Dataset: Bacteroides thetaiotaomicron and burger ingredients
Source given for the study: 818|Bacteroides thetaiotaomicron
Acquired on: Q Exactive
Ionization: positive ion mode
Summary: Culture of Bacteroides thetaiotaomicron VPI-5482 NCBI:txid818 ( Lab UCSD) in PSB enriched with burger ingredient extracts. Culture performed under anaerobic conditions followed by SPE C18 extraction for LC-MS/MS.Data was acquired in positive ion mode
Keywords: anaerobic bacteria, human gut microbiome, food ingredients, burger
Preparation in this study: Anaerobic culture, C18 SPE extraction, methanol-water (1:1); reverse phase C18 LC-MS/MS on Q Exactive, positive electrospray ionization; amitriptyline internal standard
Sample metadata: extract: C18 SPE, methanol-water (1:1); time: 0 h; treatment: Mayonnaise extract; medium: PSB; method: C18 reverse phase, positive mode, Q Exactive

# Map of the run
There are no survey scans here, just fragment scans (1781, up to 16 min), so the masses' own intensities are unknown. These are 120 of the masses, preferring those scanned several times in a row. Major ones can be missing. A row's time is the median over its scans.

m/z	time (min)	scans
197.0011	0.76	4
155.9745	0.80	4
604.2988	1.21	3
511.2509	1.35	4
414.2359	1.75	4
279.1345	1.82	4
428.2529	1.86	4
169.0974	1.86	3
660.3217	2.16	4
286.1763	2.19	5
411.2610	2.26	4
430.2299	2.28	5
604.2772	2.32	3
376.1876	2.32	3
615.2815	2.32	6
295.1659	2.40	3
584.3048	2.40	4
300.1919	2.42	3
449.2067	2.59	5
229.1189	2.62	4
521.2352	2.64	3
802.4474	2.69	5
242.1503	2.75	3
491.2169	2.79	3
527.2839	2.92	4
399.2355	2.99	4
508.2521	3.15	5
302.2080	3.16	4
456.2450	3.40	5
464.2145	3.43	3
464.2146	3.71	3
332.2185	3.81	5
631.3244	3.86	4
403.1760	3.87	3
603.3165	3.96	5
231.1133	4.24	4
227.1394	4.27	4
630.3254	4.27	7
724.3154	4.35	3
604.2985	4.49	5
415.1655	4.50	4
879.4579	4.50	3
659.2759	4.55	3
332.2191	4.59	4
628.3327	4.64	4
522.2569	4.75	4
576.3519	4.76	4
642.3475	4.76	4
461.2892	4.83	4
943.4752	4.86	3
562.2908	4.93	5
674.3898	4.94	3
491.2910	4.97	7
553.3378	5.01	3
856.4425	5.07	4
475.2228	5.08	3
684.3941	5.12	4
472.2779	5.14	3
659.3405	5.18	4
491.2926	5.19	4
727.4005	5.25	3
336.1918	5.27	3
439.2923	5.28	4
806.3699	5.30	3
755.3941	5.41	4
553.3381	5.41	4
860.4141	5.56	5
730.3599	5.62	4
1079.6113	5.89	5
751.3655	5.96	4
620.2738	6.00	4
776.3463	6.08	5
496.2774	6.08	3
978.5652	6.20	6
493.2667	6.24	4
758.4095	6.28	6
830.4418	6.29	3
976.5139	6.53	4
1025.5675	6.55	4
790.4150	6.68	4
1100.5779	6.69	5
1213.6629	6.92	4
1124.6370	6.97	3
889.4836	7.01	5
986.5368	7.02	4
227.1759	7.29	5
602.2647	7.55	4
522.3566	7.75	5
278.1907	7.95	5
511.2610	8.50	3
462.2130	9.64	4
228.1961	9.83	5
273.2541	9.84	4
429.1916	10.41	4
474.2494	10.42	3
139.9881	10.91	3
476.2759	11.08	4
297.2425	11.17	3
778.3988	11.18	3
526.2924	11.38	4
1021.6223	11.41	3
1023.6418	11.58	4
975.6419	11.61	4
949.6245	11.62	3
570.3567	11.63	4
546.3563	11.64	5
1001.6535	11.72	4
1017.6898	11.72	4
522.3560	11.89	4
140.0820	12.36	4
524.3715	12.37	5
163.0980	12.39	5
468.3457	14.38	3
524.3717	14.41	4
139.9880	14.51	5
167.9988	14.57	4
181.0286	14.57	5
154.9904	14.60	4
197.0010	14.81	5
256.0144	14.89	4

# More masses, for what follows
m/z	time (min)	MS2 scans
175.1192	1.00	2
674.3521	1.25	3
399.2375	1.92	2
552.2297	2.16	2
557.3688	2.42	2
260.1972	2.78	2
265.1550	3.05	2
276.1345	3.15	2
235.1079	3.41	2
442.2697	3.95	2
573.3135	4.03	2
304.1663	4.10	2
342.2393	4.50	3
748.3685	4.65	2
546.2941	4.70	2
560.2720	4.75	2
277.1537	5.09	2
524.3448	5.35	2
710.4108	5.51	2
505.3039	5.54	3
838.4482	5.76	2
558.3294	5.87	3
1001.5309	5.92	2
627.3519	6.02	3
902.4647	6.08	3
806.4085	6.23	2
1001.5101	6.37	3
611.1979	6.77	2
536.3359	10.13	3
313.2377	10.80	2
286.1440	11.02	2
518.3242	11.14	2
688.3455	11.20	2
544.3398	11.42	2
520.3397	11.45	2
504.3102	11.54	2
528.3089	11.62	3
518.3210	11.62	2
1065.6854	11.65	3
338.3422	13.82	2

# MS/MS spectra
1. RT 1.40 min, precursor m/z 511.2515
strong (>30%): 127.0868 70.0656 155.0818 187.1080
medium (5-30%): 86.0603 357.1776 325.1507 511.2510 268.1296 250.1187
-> Tentatively CC(NC(=O)C1CCCN1C(=O)CNC(=O)C1CC(O)CN1C(=O)C1CCCN1C(=O)CN)C(=O)O or a related isomer (C22H34N6O8, [M+H]+). Likely class: Polypeptides.

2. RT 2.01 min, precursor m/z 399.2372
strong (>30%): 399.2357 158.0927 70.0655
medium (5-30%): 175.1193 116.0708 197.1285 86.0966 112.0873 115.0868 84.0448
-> Putatively Pyroglutamylisoleucylarginine (C17H30N6O5, [M+H]+): CCC(C)C(NC(=O)C1CCC(=O)N1)C(=O)NC(CCCN=C(N)N)C(=O)O Regioisomers cannot be ruled out by MS2.

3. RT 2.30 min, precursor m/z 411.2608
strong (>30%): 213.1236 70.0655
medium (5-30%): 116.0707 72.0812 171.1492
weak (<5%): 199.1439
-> Likely CC(C)C(N)C(=O)NC(C(=O)N1CCCC1C(=O)N1CCCC1C(=O)O)C(C)C or a close isomer (C20H34N4O5, [M+H]+). Likely class: Polypeptides.

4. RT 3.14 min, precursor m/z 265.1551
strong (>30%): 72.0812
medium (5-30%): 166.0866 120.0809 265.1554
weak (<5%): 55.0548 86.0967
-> Likely Valylphenylalanine, CC(C)C(N)C(=O)NC(Cc1ccccc1)C(=O)O or a close isomer (C14H20N2O3, [M+H]+). Likely class: Carboxylic acids and derivatives.

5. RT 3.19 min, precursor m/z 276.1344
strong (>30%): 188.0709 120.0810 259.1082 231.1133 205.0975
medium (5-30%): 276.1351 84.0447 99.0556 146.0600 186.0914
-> Precursor loses NH3 to 259.1082, CH3NO to 231.1133. Tentatively Alanyl-tryptophan, CC(N)C(=O)NC(Cc1c[nH]c2ccccc12)C(=O)O or a related isomer (C14H17N3O3, [M+H]+). Likely class: Carboxylic acids and derivatives.

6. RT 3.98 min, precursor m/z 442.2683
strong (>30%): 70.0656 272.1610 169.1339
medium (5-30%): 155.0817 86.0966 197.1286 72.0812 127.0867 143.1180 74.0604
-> Tentatively CCC(C)C(N)C(=O)N1CCCC1C(=O)NCC(=O)NC(C(=O)NCC(=O)O)C(C)C or a related isomer (C20H35N5O6, [M+H]+). Likely class: Polypeptides.

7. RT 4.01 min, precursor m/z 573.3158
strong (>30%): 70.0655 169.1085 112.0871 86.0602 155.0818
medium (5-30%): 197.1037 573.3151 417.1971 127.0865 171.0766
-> Tentatively NC(N)=NCCCC(N)C(=O)NCC(=O)N1CCCC1C(=O)NC(Cc1ccccc1)C(=O)N1CCCC1C(=O)O or a related isomer (C27H40N8O6, [M+H]+).
Candidates for C27H40N8O6 [M+H]+, with the chance of each: NC(N)=NCCCC(N)C(=O)NCC(=O)N1CCCC1C(=O)NC(Cc1ccccc1)C(=O)N1CCCC1C(=O)O (0.42) | other (0.58)

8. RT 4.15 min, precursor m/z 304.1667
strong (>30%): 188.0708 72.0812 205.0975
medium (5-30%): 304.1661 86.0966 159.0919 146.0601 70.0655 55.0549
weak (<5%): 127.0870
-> Val-trp, C16H21N3O3, [M+H]+, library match (level 2). SMILES CC(C)C(N)C(=O)NC(Cc1c[nH]c2ccccc12)C(=O)O

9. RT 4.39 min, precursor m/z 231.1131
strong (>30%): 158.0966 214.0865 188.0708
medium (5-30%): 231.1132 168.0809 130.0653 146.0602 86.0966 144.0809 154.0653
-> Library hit: Tetrahydroharman-3-carboxylic acid; C13H14N2O2; [M+H]+; CC1NC(C(=O)O)Cc2c1[nH]c1ccccc21.

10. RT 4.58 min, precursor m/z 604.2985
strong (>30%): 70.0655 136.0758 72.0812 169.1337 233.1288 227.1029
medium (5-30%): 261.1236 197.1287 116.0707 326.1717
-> Tentatively beta-casochemotide-1, CC(C)C(NC(=O)C1CCCN1C(=O)C(N)Cc1ccc(O)cc1)C(=O)NC(CCC(=O)O)C(=O)N1CCCC1C(=O)O or a related isomer (C29H41N5O9, [M+H]+).
Candidates for C29H41N5O9 [M+H]+, with the chance of each: beta-casochemotide-1, CC(C)C(NC(=O)C1CCCN1C(=O)C(N)Cc1ccc(O)cc1)C(=O)NC(CCC(=O)O)C(=O)N1CCCC1C(=O)O (0.50) | other (0.50)

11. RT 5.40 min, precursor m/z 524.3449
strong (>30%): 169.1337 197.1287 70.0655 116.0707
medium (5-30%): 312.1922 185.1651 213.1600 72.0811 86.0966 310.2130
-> Tentatively CC(C)CC(NC(=O)C(N)C(C)C)C(=O)N1CCCC1C(=O)NC(C(=O)N1CCCC1C(=O)O)C(C)C or a related isomer (C26H45N5O6, [M+H]+). Likely class: Polypeptides.

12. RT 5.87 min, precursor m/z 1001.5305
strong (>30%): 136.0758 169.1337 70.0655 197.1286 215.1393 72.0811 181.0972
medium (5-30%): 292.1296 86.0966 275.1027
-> Likely CC(C)CC(NC(=O)C(NC(=O)C1CCCN1C(=O)C(CCC(=O)O)NC(=O)C(CCC(N)=O)NC(=O)C(N)Cc1ccc(O)cc1)C(C)C)C(=O)NCC(=O)N1CCCC1C(=O)NC(C(=O)O)C(C)C or a close isomer (C47H72N10O14, [M+H]+). Likely class: Carboxylic acids and derivatives.

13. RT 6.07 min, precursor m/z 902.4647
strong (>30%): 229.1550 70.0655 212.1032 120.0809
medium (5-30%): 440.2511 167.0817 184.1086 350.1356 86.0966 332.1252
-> Tentatively CCC(C)C(NC(=O)C1CCCN1C(=O)C(CC(N)=O)NC(=O)C1CCCN1C(=O)C(NC(=O)C(CC(=O)O)NC(=O)C(CO)NC(=O)C(N)Cc1ccccc1)C(C)CC)C(=O)O or a related isomer (C42H63N9O13, [M+H]+). Likely class: Peptidomimetics.
Candidates for C42H63N9O13 [M+H]+, with the chance of each: CCC(C)C(NC(=O)C1CCCN1C(=O)C(CC(N)=O)NC(=O)C1CCCN1C(=O)C(NC(=O)C(CC(=O)O)NC(=O)C(CO)NC(=O)C(N)Cc1ccccc1)C(C)CC)C(=O)O (0.28) | CCC(C)C(NC(=O)C(CC(=O)O)NC(=O)C(CO)NC(=O)C(N)Cc1ccccc1)C(=O)N1CCCC1C(=O)NC(CC(N)=O)C(=O)N1CCCC1C(=O)NC(CC(C)C)C(=O)O (in silico) (0.03) | other (0.69)

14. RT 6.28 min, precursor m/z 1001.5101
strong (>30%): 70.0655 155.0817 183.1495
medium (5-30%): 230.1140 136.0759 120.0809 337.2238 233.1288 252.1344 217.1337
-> Tentatively CCC(C)C(NC(=O)C1CCCN1C(=O)CNC(=O)C1CCCN1C(=O)C(Cc1ccccc1)NC(=O)C1CCCN1C(=O)C(N)Cc1ccc(O)cc1)C(=O)N1CCCC1C(=O)NC(CC(N)=O)C(=O)O or a related isomer (C50H68N10O12, [M+H]+).
Candidates for C50H68N10O12 [M+H]+, with the chance of each: CCC(C)C(NC(=O)C1CCCN1C(=O)CNC(=O)C1CCCN1C(=O)C(Cc1ccccc1)NC(=O)C1CCCN1C(=O)C(N)Cc1ccc(O)cc1)C(=O)N1CCCC1C(=O)NC(CC(N)=O)C(=O)O (0.41) | other (0.59)

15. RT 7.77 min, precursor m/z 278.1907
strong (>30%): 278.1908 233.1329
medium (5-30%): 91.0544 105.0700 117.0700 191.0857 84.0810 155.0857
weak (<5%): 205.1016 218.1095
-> Level 2: Amitriptyline | C20H23N | [M+H]+ | CN(C)CCC=C1c2ccccc2CCc2ccccc21. Compound class: Benzenoids > Dibenzocycloheptenes.

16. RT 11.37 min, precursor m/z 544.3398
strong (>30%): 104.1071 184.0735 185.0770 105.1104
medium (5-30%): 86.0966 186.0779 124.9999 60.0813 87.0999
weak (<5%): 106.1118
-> Fragments are those of a lysophosphatidylcholine. Mass fits LPC 20:4, C28H50NO7P, as [M+H]+.

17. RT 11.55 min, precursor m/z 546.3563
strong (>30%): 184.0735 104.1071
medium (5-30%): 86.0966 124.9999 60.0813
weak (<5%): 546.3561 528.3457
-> [M+H]+ of LPC 20:3, C28H52NO7P (rule-based lipid annotation).

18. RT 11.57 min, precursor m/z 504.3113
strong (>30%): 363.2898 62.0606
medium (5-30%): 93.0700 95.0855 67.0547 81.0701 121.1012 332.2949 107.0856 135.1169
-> Level 3: LPE 20:3 | C25H46NO7P | [M+H]+.

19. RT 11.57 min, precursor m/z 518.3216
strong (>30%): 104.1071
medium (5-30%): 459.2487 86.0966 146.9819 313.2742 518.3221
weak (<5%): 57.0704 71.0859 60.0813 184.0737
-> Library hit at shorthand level: LPC 16:0 | C24H50NO7P | [M+Na]+.

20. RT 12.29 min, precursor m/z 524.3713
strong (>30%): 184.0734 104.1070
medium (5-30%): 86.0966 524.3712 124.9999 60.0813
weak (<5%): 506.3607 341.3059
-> lysophosphatidylcholine; LPC 18:0; C26H54NO7P; [M+H]+.

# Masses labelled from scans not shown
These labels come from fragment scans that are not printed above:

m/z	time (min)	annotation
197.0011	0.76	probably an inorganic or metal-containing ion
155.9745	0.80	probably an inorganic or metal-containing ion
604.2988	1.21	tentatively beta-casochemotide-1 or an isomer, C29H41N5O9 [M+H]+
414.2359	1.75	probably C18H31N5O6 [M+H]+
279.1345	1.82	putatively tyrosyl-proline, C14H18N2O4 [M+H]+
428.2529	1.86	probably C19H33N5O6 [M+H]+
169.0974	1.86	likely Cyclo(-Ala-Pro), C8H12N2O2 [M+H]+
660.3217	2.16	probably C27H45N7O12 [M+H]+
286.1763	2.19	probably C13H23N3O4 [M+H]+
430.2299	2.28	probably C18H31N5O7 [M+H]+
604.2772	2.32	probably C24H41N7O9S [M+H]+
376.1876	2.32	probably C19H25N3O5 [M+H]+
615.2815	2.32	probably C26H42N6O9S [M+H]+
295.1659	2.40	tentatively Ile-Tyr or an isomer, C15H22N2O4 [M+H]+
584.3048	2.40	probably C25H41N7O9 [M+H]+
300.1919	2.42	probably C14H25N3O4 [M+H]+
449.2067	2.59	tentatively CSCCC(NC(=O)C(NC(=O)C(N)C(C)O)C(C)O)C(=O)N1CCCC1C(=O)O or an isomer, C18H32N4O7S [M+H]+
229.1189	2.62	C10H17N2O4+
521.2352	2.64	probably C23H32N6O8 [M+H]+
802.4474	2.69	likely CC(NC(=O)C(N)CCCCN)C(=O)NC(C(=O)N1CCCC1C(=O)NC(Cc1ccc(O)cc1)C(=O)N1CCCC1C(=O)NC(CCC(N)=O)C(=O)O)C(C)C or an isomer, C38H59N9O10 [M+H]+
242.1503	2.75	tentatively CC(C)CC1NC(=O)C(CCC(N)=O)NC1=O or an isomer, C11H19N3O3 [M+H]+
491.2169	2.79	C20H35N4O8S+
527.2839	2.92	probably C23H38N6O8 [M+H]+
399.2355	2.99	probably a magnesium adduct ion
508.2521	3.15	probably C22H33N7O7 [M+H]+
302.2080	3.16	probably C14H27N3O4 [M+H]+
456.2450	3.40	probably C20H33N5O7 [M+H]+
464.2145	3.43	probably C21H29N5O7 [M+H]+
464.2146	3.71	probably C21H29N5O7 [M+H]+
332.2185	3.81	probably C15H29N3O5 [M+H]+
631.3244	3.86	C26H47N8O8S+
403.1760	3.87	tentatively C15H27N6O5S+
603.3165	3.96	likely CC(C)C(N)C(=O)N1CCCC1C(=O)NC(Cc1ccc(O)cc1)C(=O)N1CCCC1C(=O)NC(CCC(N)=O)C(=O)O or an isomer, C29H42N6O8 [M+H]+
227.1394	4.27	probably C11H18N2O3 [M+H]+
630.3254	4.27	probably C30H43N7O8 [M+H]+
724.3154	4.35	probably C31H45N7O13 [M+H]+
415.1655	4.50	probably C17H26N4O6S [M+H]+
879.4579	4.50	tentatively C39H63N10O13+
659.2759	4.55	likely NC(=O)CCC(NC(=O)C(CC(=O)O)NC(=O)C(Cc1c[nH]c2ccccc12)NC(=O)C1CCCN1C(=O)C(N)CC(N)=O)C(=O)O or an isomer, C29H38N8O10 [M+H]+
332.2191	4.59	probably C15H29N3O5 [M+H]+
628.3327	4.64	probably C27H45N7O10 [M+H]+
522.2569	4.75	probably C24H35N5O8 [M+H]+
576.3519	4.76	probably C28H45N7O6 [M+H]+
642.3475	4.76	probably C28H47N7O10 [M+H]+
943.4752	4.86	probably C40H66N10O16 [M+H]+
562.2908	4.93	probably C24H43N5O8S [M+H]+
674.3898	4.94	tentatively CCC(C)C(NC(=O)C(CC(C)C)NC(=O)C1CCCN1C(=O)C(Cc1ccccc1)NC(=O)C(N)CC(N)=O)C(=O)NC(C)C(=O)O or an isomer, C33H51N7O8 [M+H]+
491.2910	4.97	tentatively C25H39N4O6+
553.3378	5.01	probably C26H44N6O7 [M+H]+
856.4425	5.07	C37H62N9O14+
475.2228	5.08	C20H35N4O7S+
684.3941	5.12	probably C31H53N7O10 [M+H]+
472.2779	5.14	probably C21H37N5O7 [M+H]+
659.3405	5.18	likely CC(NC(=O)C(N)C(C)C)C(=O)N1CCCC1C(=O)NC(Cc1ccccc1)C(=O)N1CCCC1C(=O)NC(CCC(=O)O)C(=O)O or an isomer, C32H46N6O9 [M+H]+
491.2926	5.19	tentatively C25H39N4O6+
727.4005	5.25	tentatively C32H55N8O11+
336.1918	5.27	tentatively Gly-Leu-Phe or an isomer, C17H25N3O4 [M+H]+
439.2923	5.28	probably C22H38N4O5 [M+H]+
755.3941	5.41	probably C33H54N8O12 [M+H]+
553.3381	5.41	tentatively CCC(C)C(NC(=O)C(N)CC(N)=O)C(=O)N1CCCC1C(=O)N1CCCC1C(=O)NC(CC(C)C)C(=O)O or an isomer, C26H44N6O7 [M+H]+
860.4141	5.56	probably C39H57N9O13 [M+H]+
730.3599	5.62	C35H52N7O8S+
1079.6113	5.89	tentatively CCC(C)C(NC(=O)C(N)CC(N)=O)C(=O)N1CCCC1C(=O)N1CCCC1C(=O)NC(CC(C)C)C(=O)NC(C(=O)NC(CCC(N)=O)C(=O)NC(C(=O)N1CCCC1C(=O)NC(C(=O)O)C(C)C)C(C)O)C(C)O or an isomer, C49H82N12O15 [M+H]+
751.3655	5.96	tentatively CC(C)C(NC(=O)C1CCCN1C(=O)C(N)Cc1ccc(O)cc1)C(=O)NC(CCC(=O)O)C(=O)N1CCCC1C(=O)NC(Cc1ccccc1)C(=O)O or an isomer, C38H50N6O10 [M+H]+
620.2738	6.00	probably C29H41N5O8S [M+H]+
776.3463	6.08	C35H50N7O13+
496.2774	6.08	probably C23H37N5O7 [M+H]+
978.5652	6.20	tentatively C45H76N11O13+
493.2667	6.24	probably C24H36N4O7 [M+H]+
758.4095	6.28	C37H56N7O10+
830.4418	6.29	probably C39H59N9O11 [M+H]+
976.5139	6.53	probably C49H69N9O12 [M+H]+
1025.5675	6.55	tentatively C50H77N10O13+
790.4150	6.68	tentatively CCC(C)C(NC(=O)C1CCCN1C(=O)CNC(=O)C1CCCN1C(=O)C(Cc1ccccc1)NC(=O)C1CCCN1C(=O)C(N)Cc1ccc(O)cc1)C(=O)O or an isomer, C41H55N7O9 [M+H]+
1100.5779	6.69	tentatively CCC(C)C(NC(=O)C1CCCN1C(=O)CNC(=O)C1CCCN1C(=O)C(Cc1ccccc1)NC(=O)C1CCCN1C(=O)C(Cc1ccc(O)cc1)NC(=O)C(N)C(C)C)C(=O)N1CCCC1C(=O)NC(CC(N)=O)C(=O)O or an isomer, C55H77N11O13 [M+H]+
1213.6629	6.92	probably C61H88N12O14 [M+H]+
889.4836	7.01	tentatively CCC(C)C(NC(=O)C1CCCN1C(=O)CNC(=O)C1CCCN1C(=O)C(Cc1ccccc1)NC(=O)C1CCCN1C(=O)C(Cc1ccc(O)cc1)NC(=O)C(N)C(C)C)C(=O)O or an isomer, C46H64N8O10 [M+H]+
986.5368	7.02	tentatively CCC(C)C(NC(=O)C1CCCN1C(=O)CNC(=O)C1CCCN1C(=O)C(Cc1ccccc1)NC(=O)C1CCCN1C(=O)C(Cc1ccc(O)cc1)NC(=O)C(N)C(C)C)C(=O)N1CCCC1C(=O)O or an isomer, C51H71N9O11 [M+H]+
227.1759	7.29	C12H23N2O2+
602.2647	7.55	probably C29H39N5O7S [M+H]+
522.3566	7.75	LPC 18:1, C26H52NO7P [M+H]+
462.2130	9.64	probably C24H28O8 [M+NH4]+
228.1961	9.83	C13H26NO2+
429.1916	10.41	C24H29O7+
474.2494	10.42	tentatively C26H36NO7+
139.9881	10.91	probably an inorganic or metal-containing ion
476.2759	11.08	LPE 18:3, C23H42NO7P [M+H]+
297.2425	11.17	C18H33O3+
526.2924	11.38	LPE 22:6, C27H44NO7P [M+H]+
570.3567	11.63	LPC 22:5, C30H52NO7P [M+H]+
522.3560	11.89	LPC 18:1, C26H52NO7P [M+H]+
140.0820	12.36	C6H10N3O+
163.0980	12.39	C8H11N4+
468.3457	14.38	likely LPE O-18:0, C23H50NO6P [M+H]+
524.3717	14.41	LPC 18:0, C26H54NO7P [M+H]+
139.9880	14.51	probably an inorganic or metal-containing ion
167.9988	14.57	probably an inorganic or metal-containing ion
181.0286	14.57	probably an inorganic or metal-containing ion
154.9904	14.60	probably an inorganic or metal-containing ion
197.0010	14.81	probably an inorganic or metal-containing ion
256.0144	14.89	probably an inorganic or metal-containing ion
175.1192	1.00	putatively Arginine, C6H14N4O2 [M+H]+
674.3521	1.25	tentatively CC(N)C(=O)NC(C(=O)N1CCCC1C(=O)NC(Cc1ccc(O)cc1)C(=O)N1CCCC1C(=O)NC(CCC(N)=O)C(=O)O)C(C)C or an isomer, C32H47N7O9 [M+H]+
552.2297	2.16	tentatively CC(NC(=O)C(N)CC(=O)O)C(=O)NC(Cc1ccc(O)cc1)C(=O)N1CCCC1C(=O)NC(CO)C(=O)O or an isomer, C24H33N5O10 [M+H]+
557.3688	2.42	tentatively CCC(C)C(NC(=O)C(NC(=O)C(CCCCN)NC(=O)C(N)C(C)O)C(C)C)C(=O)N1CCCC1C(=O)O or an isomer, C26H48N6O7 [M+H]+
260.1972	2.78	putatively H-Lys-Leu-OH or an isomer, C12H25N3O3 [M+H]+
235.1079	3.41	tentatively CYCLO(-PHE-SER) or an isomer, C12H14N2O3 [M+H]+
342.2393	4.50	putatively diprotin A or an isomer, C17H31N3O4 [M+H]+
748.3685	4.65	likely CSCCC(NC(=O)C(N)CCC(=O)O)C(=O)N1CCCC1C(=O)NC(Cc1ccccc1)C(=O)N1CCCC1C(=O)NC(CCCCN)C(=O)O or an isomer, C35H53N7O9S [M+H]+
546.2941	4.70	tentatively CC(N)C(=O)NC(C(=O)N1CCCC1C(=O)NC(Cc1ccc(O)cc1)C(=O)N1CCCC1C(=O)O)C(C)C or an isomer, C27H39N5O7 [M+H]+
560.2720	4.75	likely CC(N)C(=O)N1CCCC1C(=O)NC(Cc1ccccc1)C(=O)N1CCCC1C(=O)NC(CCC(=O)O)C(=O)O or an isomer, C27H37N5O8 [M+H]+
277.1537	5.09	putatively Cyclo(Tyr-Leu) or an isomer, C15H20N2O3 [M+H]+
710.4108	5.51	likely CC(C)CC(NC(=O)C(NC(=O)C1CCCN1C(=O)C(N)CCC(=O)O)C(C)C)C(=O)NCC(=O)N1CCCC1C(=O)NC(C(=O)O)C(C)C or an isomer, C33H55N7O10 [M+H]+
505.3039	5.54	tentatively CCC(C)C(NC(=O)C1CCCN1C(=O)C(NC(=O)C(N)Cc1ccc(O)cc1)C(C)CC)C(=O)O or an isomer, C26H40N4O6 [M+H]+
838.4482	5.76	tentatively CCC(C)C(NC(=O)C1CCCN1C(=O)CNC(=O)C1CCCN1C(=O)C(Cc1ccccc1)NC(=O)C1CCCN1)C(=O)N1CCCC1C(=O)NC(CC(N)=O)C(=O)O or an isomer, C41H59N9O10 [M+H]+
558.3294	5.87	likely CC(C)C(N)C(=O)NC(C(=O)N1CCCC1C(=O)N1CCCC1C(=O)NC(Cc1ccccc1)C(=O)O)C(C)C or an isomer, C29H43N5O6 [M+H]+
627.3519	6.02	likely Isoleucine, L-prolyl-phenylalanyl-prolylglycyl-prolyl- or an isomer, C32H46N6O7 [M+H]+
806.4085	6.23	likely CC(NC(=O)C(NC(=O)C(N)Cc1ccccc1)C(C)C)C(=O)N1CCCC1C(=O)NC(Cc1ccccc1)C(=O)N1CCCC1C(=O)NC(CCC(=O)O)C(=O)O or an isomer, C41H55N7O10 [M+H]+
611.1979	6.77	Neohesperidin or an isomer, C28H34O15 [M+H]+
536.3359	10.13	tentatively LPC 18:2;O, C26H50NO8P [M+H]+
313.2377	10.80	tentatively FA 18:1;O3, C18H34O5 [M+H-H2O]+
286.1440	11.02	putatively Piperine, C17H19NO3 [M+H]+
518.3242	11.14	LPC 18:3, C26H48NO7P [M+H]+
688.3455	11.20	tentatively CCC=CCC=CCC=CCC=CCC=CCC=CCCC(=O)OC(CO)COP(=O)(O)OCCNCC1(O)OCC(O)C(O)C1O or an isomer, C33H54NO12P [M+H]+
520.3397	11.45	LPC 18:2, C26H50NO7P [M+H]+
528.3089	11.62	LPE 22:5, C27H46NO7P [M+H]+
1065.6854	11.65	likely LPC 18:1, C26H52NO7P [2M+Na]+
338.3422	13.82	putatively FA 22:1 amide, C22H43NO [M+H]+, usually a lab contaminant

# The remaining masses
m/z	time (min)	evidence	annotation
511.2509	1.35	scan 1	tentatively CC(NC(=O)C1CCCN1C(=O)CNC(=O)C1CC(O)CN1C(=O)C1CCCN1C(=O)CN)C(=O)O or an isomer, C22H34N6O8 [M+H]+
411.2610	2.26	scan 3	likely CC(C)C(N)C(=O)NC(C(=O)N1CCCC1C(=O)N1CCCC1C(=O)O)C(C)C or an isomer, C20H34N4O5 [M+H]+
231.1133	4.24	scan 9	putatively Tetrahydroharman-3-carboxylic acid, C13H14N2O2 [M+H]+
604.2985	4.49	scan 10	tentatively beta-casochemotide-1 or an isomer, C29H41N5O9 [M+H]+
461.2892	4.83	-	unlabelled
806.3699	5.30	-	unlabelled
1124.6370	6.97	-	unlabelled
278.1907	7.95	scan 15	putatively Amitriptyline, C20H23N [M+H]+
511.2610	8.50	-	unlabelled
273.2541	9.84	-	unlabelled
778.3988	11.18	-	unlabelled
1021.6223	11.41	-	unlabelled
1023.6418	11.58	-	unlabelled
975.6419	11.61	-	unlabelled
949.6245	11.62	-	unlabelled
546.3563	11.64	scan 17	LPC 20:3, C28H52NO7P [M+H]+
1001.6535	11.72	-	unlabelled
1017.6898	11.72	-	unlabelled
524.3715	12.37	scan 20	LPC 18:0, C26H54NO7P [M+H]+
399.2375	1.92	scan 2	putatively Pyroglutamylisoleucylarginine or an isomer, C17H30N6O5 [M+H]+
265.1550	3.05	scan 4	likely Valylphenylalanine or an isomer, C14H20N2O3 [M+H]+
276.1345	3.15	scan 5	tentatively Alanyl-tryptophan or an isomer, C14H17N3O3 [M+H]+
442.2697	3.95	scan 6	tentatively CCC(C)C(N)C(=O)N1CCCC1C(=O)NCC(=O)NC(C(=O)NCC(=O)O)C(C)C or an isomer, C20H35N5O6 [M+H]+
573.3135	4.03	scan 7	tentatively NC(N)=NCCCC(N)C(=O)NCC(=O)N1CCCC1C(=O)NC(Cc1ccccc1)C(=O)N1CCCC1C(=O)O or an isomer, C27H40N8O6 [M+H]+
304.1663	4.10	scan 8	putatively Val-trp, C16H21N3O3 [M+H]+
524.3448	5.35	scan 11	tentatively CC(C)CC(NC(=O)C(N)C(C)C)C(=O)N1CCCC1C(=O)NC(C(=O)N1CCCC1C(=O)O)C(C)C or an isomer, C26H45N5O6 [M+H]+
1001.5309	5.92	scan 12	likely CC(C)CC(NC(=O)C(NC(=O)C1CCCN1C(=O)C(CCC(=O)O)NC(=O)C(CCC(N)=O)NC(=O)C(N)Cc1ccc(O)cc1)C(C)C)C(=O)NCC(=O)N1CCCC1C(=O)NC(C(=O)O)C(C)C or an isomer, C47H72N10O14 [M+H]+
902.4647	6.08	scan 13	tentatively CCC(C)C(NC(=O)C1CCCN1C(=O)C(CC(N)=O)NC(=O)C1CCCN1C(=O)C(NC(=O)C(CC(=O)O)NC(=O)C(CO)NC(=O)C(N)Cc1ccccc1)C(C)CC)C(=O)O or an isomer, C42H63N9O13 [M+H]+
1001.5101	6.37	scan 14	tentatively CCC(C)C(NC(=O)C1CCCN1C(=O)CNC(=O)C1CCCN1C(=O)C(Cc1ccccc1)NC(=O)C1CCCN1C(=O)C(N)Cc1ccc(O)cc1)C(=O)N1CCCC1C(=O)NC(CC(N)=O)C(=O)O or an isomer, C50H68N10O12 [M+H]+
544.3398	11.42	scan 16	LPC 20:4, C28H50NO7P [M+H]+
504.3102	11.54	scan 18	LPE 20:3, C25H46NO7P [M+H]+
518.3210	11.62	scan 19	putatively LPC 16:0, C24H50NO7P [M+Na]+

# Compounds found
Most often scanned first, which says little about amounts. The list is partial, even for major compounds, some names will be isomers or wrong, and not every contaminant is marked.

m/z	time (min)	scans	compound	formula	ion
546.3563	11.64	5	LPC 20:3	C28H52NO7P	[M+H]+
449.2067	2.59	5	tentatively CSCCC(NC(=O)C(NC(=O)C(N)C(C)O)C(C)O)C(=O)N1CCCC1C(=O)O or an isomer	C18H32N4O7S	[M+H]+
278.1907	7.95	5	putatively Amitriptyline	C20H23N	[M+H]+
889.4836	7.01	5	tentatively CCC(C)C(NC(=O)C1CCCN1C(=O)CNC(=O)C1CCCN1C(=O)C(Cc1ccccc1)NC(=O)C1CCCN1C(=O)C(Cc1ccc(O)cc1)NC(=O)C(N)C(C)C)C(=O)O or an isomer	C46H64N8O10	[M+H]+
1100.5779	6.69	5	tentatively CCC(C)C(NC(=O)C1CCCN1C(=O)CNC(=O)C1CCCN1C(=O)C(Cc1ccccc1)NC(=O)C1CCCN1C(=O)C(Cc1ccc(O)cc1)NC(=O)C(N)C(C)C)C(=O)N1CCCC1C(=O)NC(CC(N)=O)C(=O)O or an isomer	C55H77N11O13	[M+H]+
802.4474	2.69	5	likely CC(NC(=O)C(N)CCCCN)C(=O)NC(C(=O)N1CCCC1C(=O)NC(Cc1ccc(O)cc1)C(=O)N1CCCC1C(=O)NC(CCC(N)=O)C(=O)O)C(C)C or an isomer	C38H59N9O10	[M+H]+
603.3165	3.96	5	likely CC(C)C(N)C(=O)N1CCCC1C(=O)NC(Cc1ccc(O)cc1)C(=O)N1CCCC1C(=O)NC(CCC(N)=O)C(=O)O or an isomer	C29H42N6O8	[M+H]+
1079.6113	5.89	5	tentatively CCC(C)C(NC(=O)C(N)CC(N)=O)C(=O)N1CCCC1C(=O)N1CCCC1C(=O)NC(CC(C)C)C(=O)NC(C(=O)NC(CCC(N)=O)C(=O)NC(C(=O)N1CCCC1C(=O)NC(C(=O)O)C(C)C)C(C)O)C(C)O or an isomer	C49H82N12O15	[M+H]+
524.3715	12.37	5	LPC 18:0	C26H54NO7P	[M+H]+
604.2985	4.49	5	tentatively beta-casochemotide-1 or an isomer	C29H41N5O9	[M+H]+
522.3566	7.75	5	LPC 18:1	C26H52NO7P	[M+H]+
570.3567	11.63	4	LPC 22:5	C30H52NO7P	[M+H]+
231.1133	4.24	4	putatively Tetrahydroharman-3-carboxylic acid	C13H14N2O2	[M+H]+
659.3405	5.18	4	likely CC(NC(=O)C(N)C(C)C)C(=O)N1CCCC1C(=O)NC(Cc1ccccc1)C(=O)N1CCCC1C(=O)NC(CCC(=O)O)C(=O)O or an isomer	C32H46N6O9	[M+H]+
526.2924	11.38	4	LPE 22:6	C27H44NO7P	[M+H]+
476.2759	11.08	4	LPE 18:3	C23H42NO7P	[M+H]+
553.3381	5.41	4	tentatively CCC(C)C(NC(=O)C(N)CC(N)=O)C(=O)N1CCCC1C(=O)N1CCCC1C(=O)NC(CC(C)C)C(=O)O or an isomer	C26H44N6O7	[M+H]+
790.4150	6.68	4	tentatively CCC(C)C(NC(=O)C1CCCN1C(=O)CNC(=O)C1CCCN1C(=O)C(Cc1ccccc1)NC(=O)C1CCCN1C(=O)C(N)Cc1ccc(O)cc1)C(=O)O or an isomer	C41H55N7O9	[M+H]+
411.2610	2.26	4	likely CC(C)C(N)C(=O)NC(C(=O)N1CCCC1C(=O)N1CCCC1C(=O)O)C(C)C or an isomer	C20H34N4O5	[M+H]+
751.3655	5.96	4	tentatively CC(C)C(NC(=O)C1CCCN1C(=O)C(N)Cc1ccc(O)cc1)C(=O)NC(CCC(=O)O)C(=O)N1CCCC1C(=O)NC(Cc1ccccc1)C(=O)O or an isomer	C38H50N6O10	[M+H]+
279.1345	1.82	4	putatively tyrosyl-proline	C14H18N2O4	[M+H]+
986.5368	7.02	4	tentatively CCC(C)C(NC(=O)C1CCCN1C(=O)CNC(=O)C1CCCN1C(=O)C(Cc1ccccc1)NC(=O)C1CCCN1C(=O)C(Cc1ccc(O)cc1)NC(=O)C(N)C(C)C)C(=O)N1CCCC1C(=O)O or an isomer	C51H71N9O11	[M+H]+
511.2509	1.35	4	tentatively CC(NC(=O)C1CCCN1C(=O)CNC(=O)C1CC(O)CN1C(=O)C1CCCN1C(=O)CN)C(=O)O or an isomer	C22H34N6O8	[M+H]+
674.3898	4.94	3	tentatively CCC(C)C(NC(=O)C(CC(C)C)NC(=O)C1CCCN1C(=O)C(Cc1ccccc1)NC(=O)C(N)CC(N)=O)C(=O)NC(C)C(=O)O or an isomer	C33H51N7O8	[M+H]+
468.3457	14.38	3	likely LPE O-18:0	C23H50NO6P	[M+H]+
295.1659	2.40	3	tentatively Ile-Tyr or an isomer	C15H22N2O4	[M+H]+
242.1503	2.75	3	tentatively CC(C)CC1NC(=O)C(CCC(N)=O)NC1=O or an isomer	C11H19N3O3	[M+H]+
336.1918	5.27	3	tentatively Gly-Leu-Phe or an isomer	C17H25N3O4	[M+H]+
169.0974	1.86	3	likely Cyclo(-Ala-Pro)	C8H12N2O2	[M+H]+
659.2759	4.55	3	likely NC(=O)CCC(NC(=O)C(CC(=O)O)NC(=O)C(Cc1c[nH]c2ccccc12)NC(=O)C1CCCN1C(=O)C(N)CC(N)=O)C(=O)O or an isomer	C29H38N8O10	[M+H]+
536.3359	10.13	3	tentatively LPC 18:2;O	C26H50NO8P	[M+H]+
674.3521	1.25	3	tentatively CC(N)C(=O)NC(C(=O)N1CCCC1C(=O)NC(Cc1ccc(O)cc1)C(=O)N1CCCC1C(=O)NC(CCC(N)=O)C(=O)O)C(C)C or an isomer	C32H47N7O9	[M+H]+
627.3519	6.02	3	likely Isoleucine, L-prolyl-phenylalanyl-prolylglycyl-prolyl- or an isomer	C32H46N6O7	[M+H]+
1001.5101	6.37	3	tentatively CCC(C)C(NC(=O)C1CCCN1C(=O)CNC(=O)C1CCCN1C(=O)C(Cc1ccccc1)NC(=O)C1CCCN1C(=O)C(N)Cc1ccc(O)cc1)C(=O)N1CCCC1C(=O)NC(CC(N)=O)C(=O)O or an isomer	C50H68N10O12	[M+H]+
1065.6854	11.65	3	likely LPC 18:1	C26H52NO7P	[2M+Na]+
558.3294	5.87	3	likely CC(C)C(N)C(=O)NC(C(=O)N1CCCC1C(=O)N1CCCC1C(=O)NC(Cc1ccccc1)C(=O)O)C(C)C or an isomer	C29H43N5O6	[M+H]+
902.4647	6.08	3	tentatively CCC(C)C(NC(=O)C1CCCN1C(=O)C(CC(N)=O)NC(=O)C1CCCN1C(=O)C(NC(=O)C(CC(=O)O)NC(=O)C(CO)NC(=O)C(N)Cc1ccccc1)C(C)CC)C(=O)O or an isomer	C42H63N9O13	[M+H]+
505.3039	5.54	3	tentatively CCC(C)C(NC(=O)C1CCCN1C(=O)C(NC(=O)C(N)Cc1ccc(O)cc1)C(C)CC)C(=O)O or an isomer	C26H40N4O6	[M+H]+
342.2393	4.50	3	putatively diprotin A or an isomer	C17H31N3O4	[M+H]+
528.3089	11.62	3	LPE 22:5	C27H46NO7P	[M+H]+
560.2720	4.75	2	likely CC(N)C(=O)N1CCCC1C(=O)NC(Cc1ccccc1)C(=O)N1CCCC1C(=O)NC(CCC(=O)O)C(=O)O or an isomer	C27H37N5O8	[M+H]+
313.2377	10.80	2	tentatively FA 18:1;O3	C18H34O5	[M+H-H2O]+
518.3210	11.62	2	putatively LPC 16:0	C24H50NO7P	[M+Na]+
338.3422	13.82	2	putatively FA 22:1 amide, usually a lab contaminant	C22H43NO	[M+H]+
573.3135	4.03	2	tentatively NC(N)=NCCCC(N)C(=O)NCC(=O)N1CCCC1C(=O)NC(Cc1ccccc1)C(=O)N1CCCC1C(=O)O or an isomer	C27H40N8O6	[M+H]+
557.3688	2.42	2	tentatively CCC(C)C(NC(=O)C(NC(=O)C(CCCCN)NC(=O)C(N)C(C)O)C(C)C)C(=O)N1CCCC1C(=O)O or an isomer	C26H48N6O7	[M+H]+
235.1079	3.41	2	tentatively CYCLO(-PHE-SER) or an isomer	C12H14N2O3	[M+H]+
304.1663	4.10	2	putatively Val-trp	C16H21N3O3	[M+H]+
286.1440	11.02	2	putatively Piperine	C17H19NO3	[M+H]+
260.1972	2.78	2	putatively H-Lys-Leu-OH or an isomer	C12H25N3O3	[M+H]+
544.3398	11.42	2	LPC 20:4	C28H50NO7P	[M+H]+
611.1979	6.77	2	Neohesperidin or an isomer	C28H34O15	[M+H]+
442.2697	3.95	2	tentatively CCC(C)C(N)C(=O)N1CCCC1C(=O)NCC(=O)NC(C(=O)NCC(=O)O)C(C)C or an isomer	C20H35N5O6	[M+H]+
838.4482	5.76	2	tentatively CCC(C)C(NC(=O)C1CCCN1C(=O)CNC(=O)C1CCCN1C(=O)C(Cc1ccccc1)NC(=O)C1CCCN1)C(=O)N1CCCC1C(=O)NC(CC(N)=O)C(=O)O or an isomer	C41H59N9O10	[M+H]+
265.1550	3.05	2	likely Valylphenylalanine or an isomer	C14H20N2O3	[M+H]+
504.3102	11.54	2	LPE 20:3	C25H46NO7P	[M+H]+
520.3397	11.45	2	LPC 18:2	C26H50NO7P	[M+H]+
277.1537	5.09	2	putatively Cyclo(Tyr-Leu) or an isomer	C15H20N2O3	[M+H]+
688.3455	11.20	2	tentatively CCC=CCC=CCC=CCC=CCC=CCC=CCCC(=O)OC(CO)COP(=O)(O)OCCNCC1(O)OCC(O)C(O)C1O or an isomer	C33H54NO12P	[M+H]+
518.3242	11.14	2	LPC 18:3	C26H48NO7P	[M+H]+
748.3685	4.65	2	likely CSCCC(NC(=O)C(N)CCC(=O)O)C(=O)N1CCCC1C(=O)NC(Cc1ccccc1)C(=O)N1CCCC1C(=O)NC(CCCCN)C(=O)O or an isomer	C35H53N7O9S	[M+H]+
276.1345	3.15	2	tentatively Alanyl-tryptophan or an isomer	C14H17N3O3	[M+H]+
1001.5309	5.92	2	likely CC(C)CC(NC(=O)C(NC(=O)C1CCCN1C(=O)C(CCC(=O)O)NC(=O)C(CCC(N)=O)NC(=O)C(N)Cc1ccc(O)cc1)C(C)C)C(=O)NCC(=O)N1CCCC1C(=O)NC(C(=O)O)C(C)C or an isomer	C47H72N10O14	[M+H]+
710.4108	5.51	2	likely CC(C)CC(NC(=O)C(NC(=O)C1CCCN1C(=O)C(N)CCC(=O)O)C(C)C)C(=O)NCC(=O)N1CCCC1C(=O)NC(C(=O)O)C(C)C or an isomer	C33H55N7O10	[M+H]+
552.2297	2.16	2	tentatively CC(NC(=O)C(N)CC(=O)O)C(=O)NC(Cc1ccc(O)cc1)C(=O)N1CCCC1C(=O)NC(CO)C(=O)O or an isomer	C24H33N5O10	[M+H]+
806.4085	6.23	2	likely CC(NC(=O)C(NC(=O)C(N)Cc1ccccc1)C(C)C)C(=O)N1CCCC1C(=O)NC(Cc1ccccc1)C(=O)N1CCCC1C(=O)NC(CCC(=O)O)C(=O)O or an isomer	C41H55N7O10	[M+H]+
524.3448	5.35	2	tentatively CC(C)CC(NC(=O)C(N)C(C)C)C(=O)N1CCCC1C(=O)NC(C(=O)N1CCCC1C(=O)O)C(C)C or an isomer	C26H45N5O6	[M+H]+
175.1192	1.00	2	putatively Arginine	C6H14N4O2	[M+H]+
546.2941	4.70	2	tentatively CC(N)C(=O)NC(C(=O)N1CCCC1C(=O)NC(Cc1ccc(O)cc1)C(=O)N1CCCC1C(=O)O)C(C)C or an isomer	C27H39N5O7	[M+H]+
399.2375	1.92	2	putatively Pyroglutamylisoleucylarginine or an isomer	C17H30N6O5	[M+H]+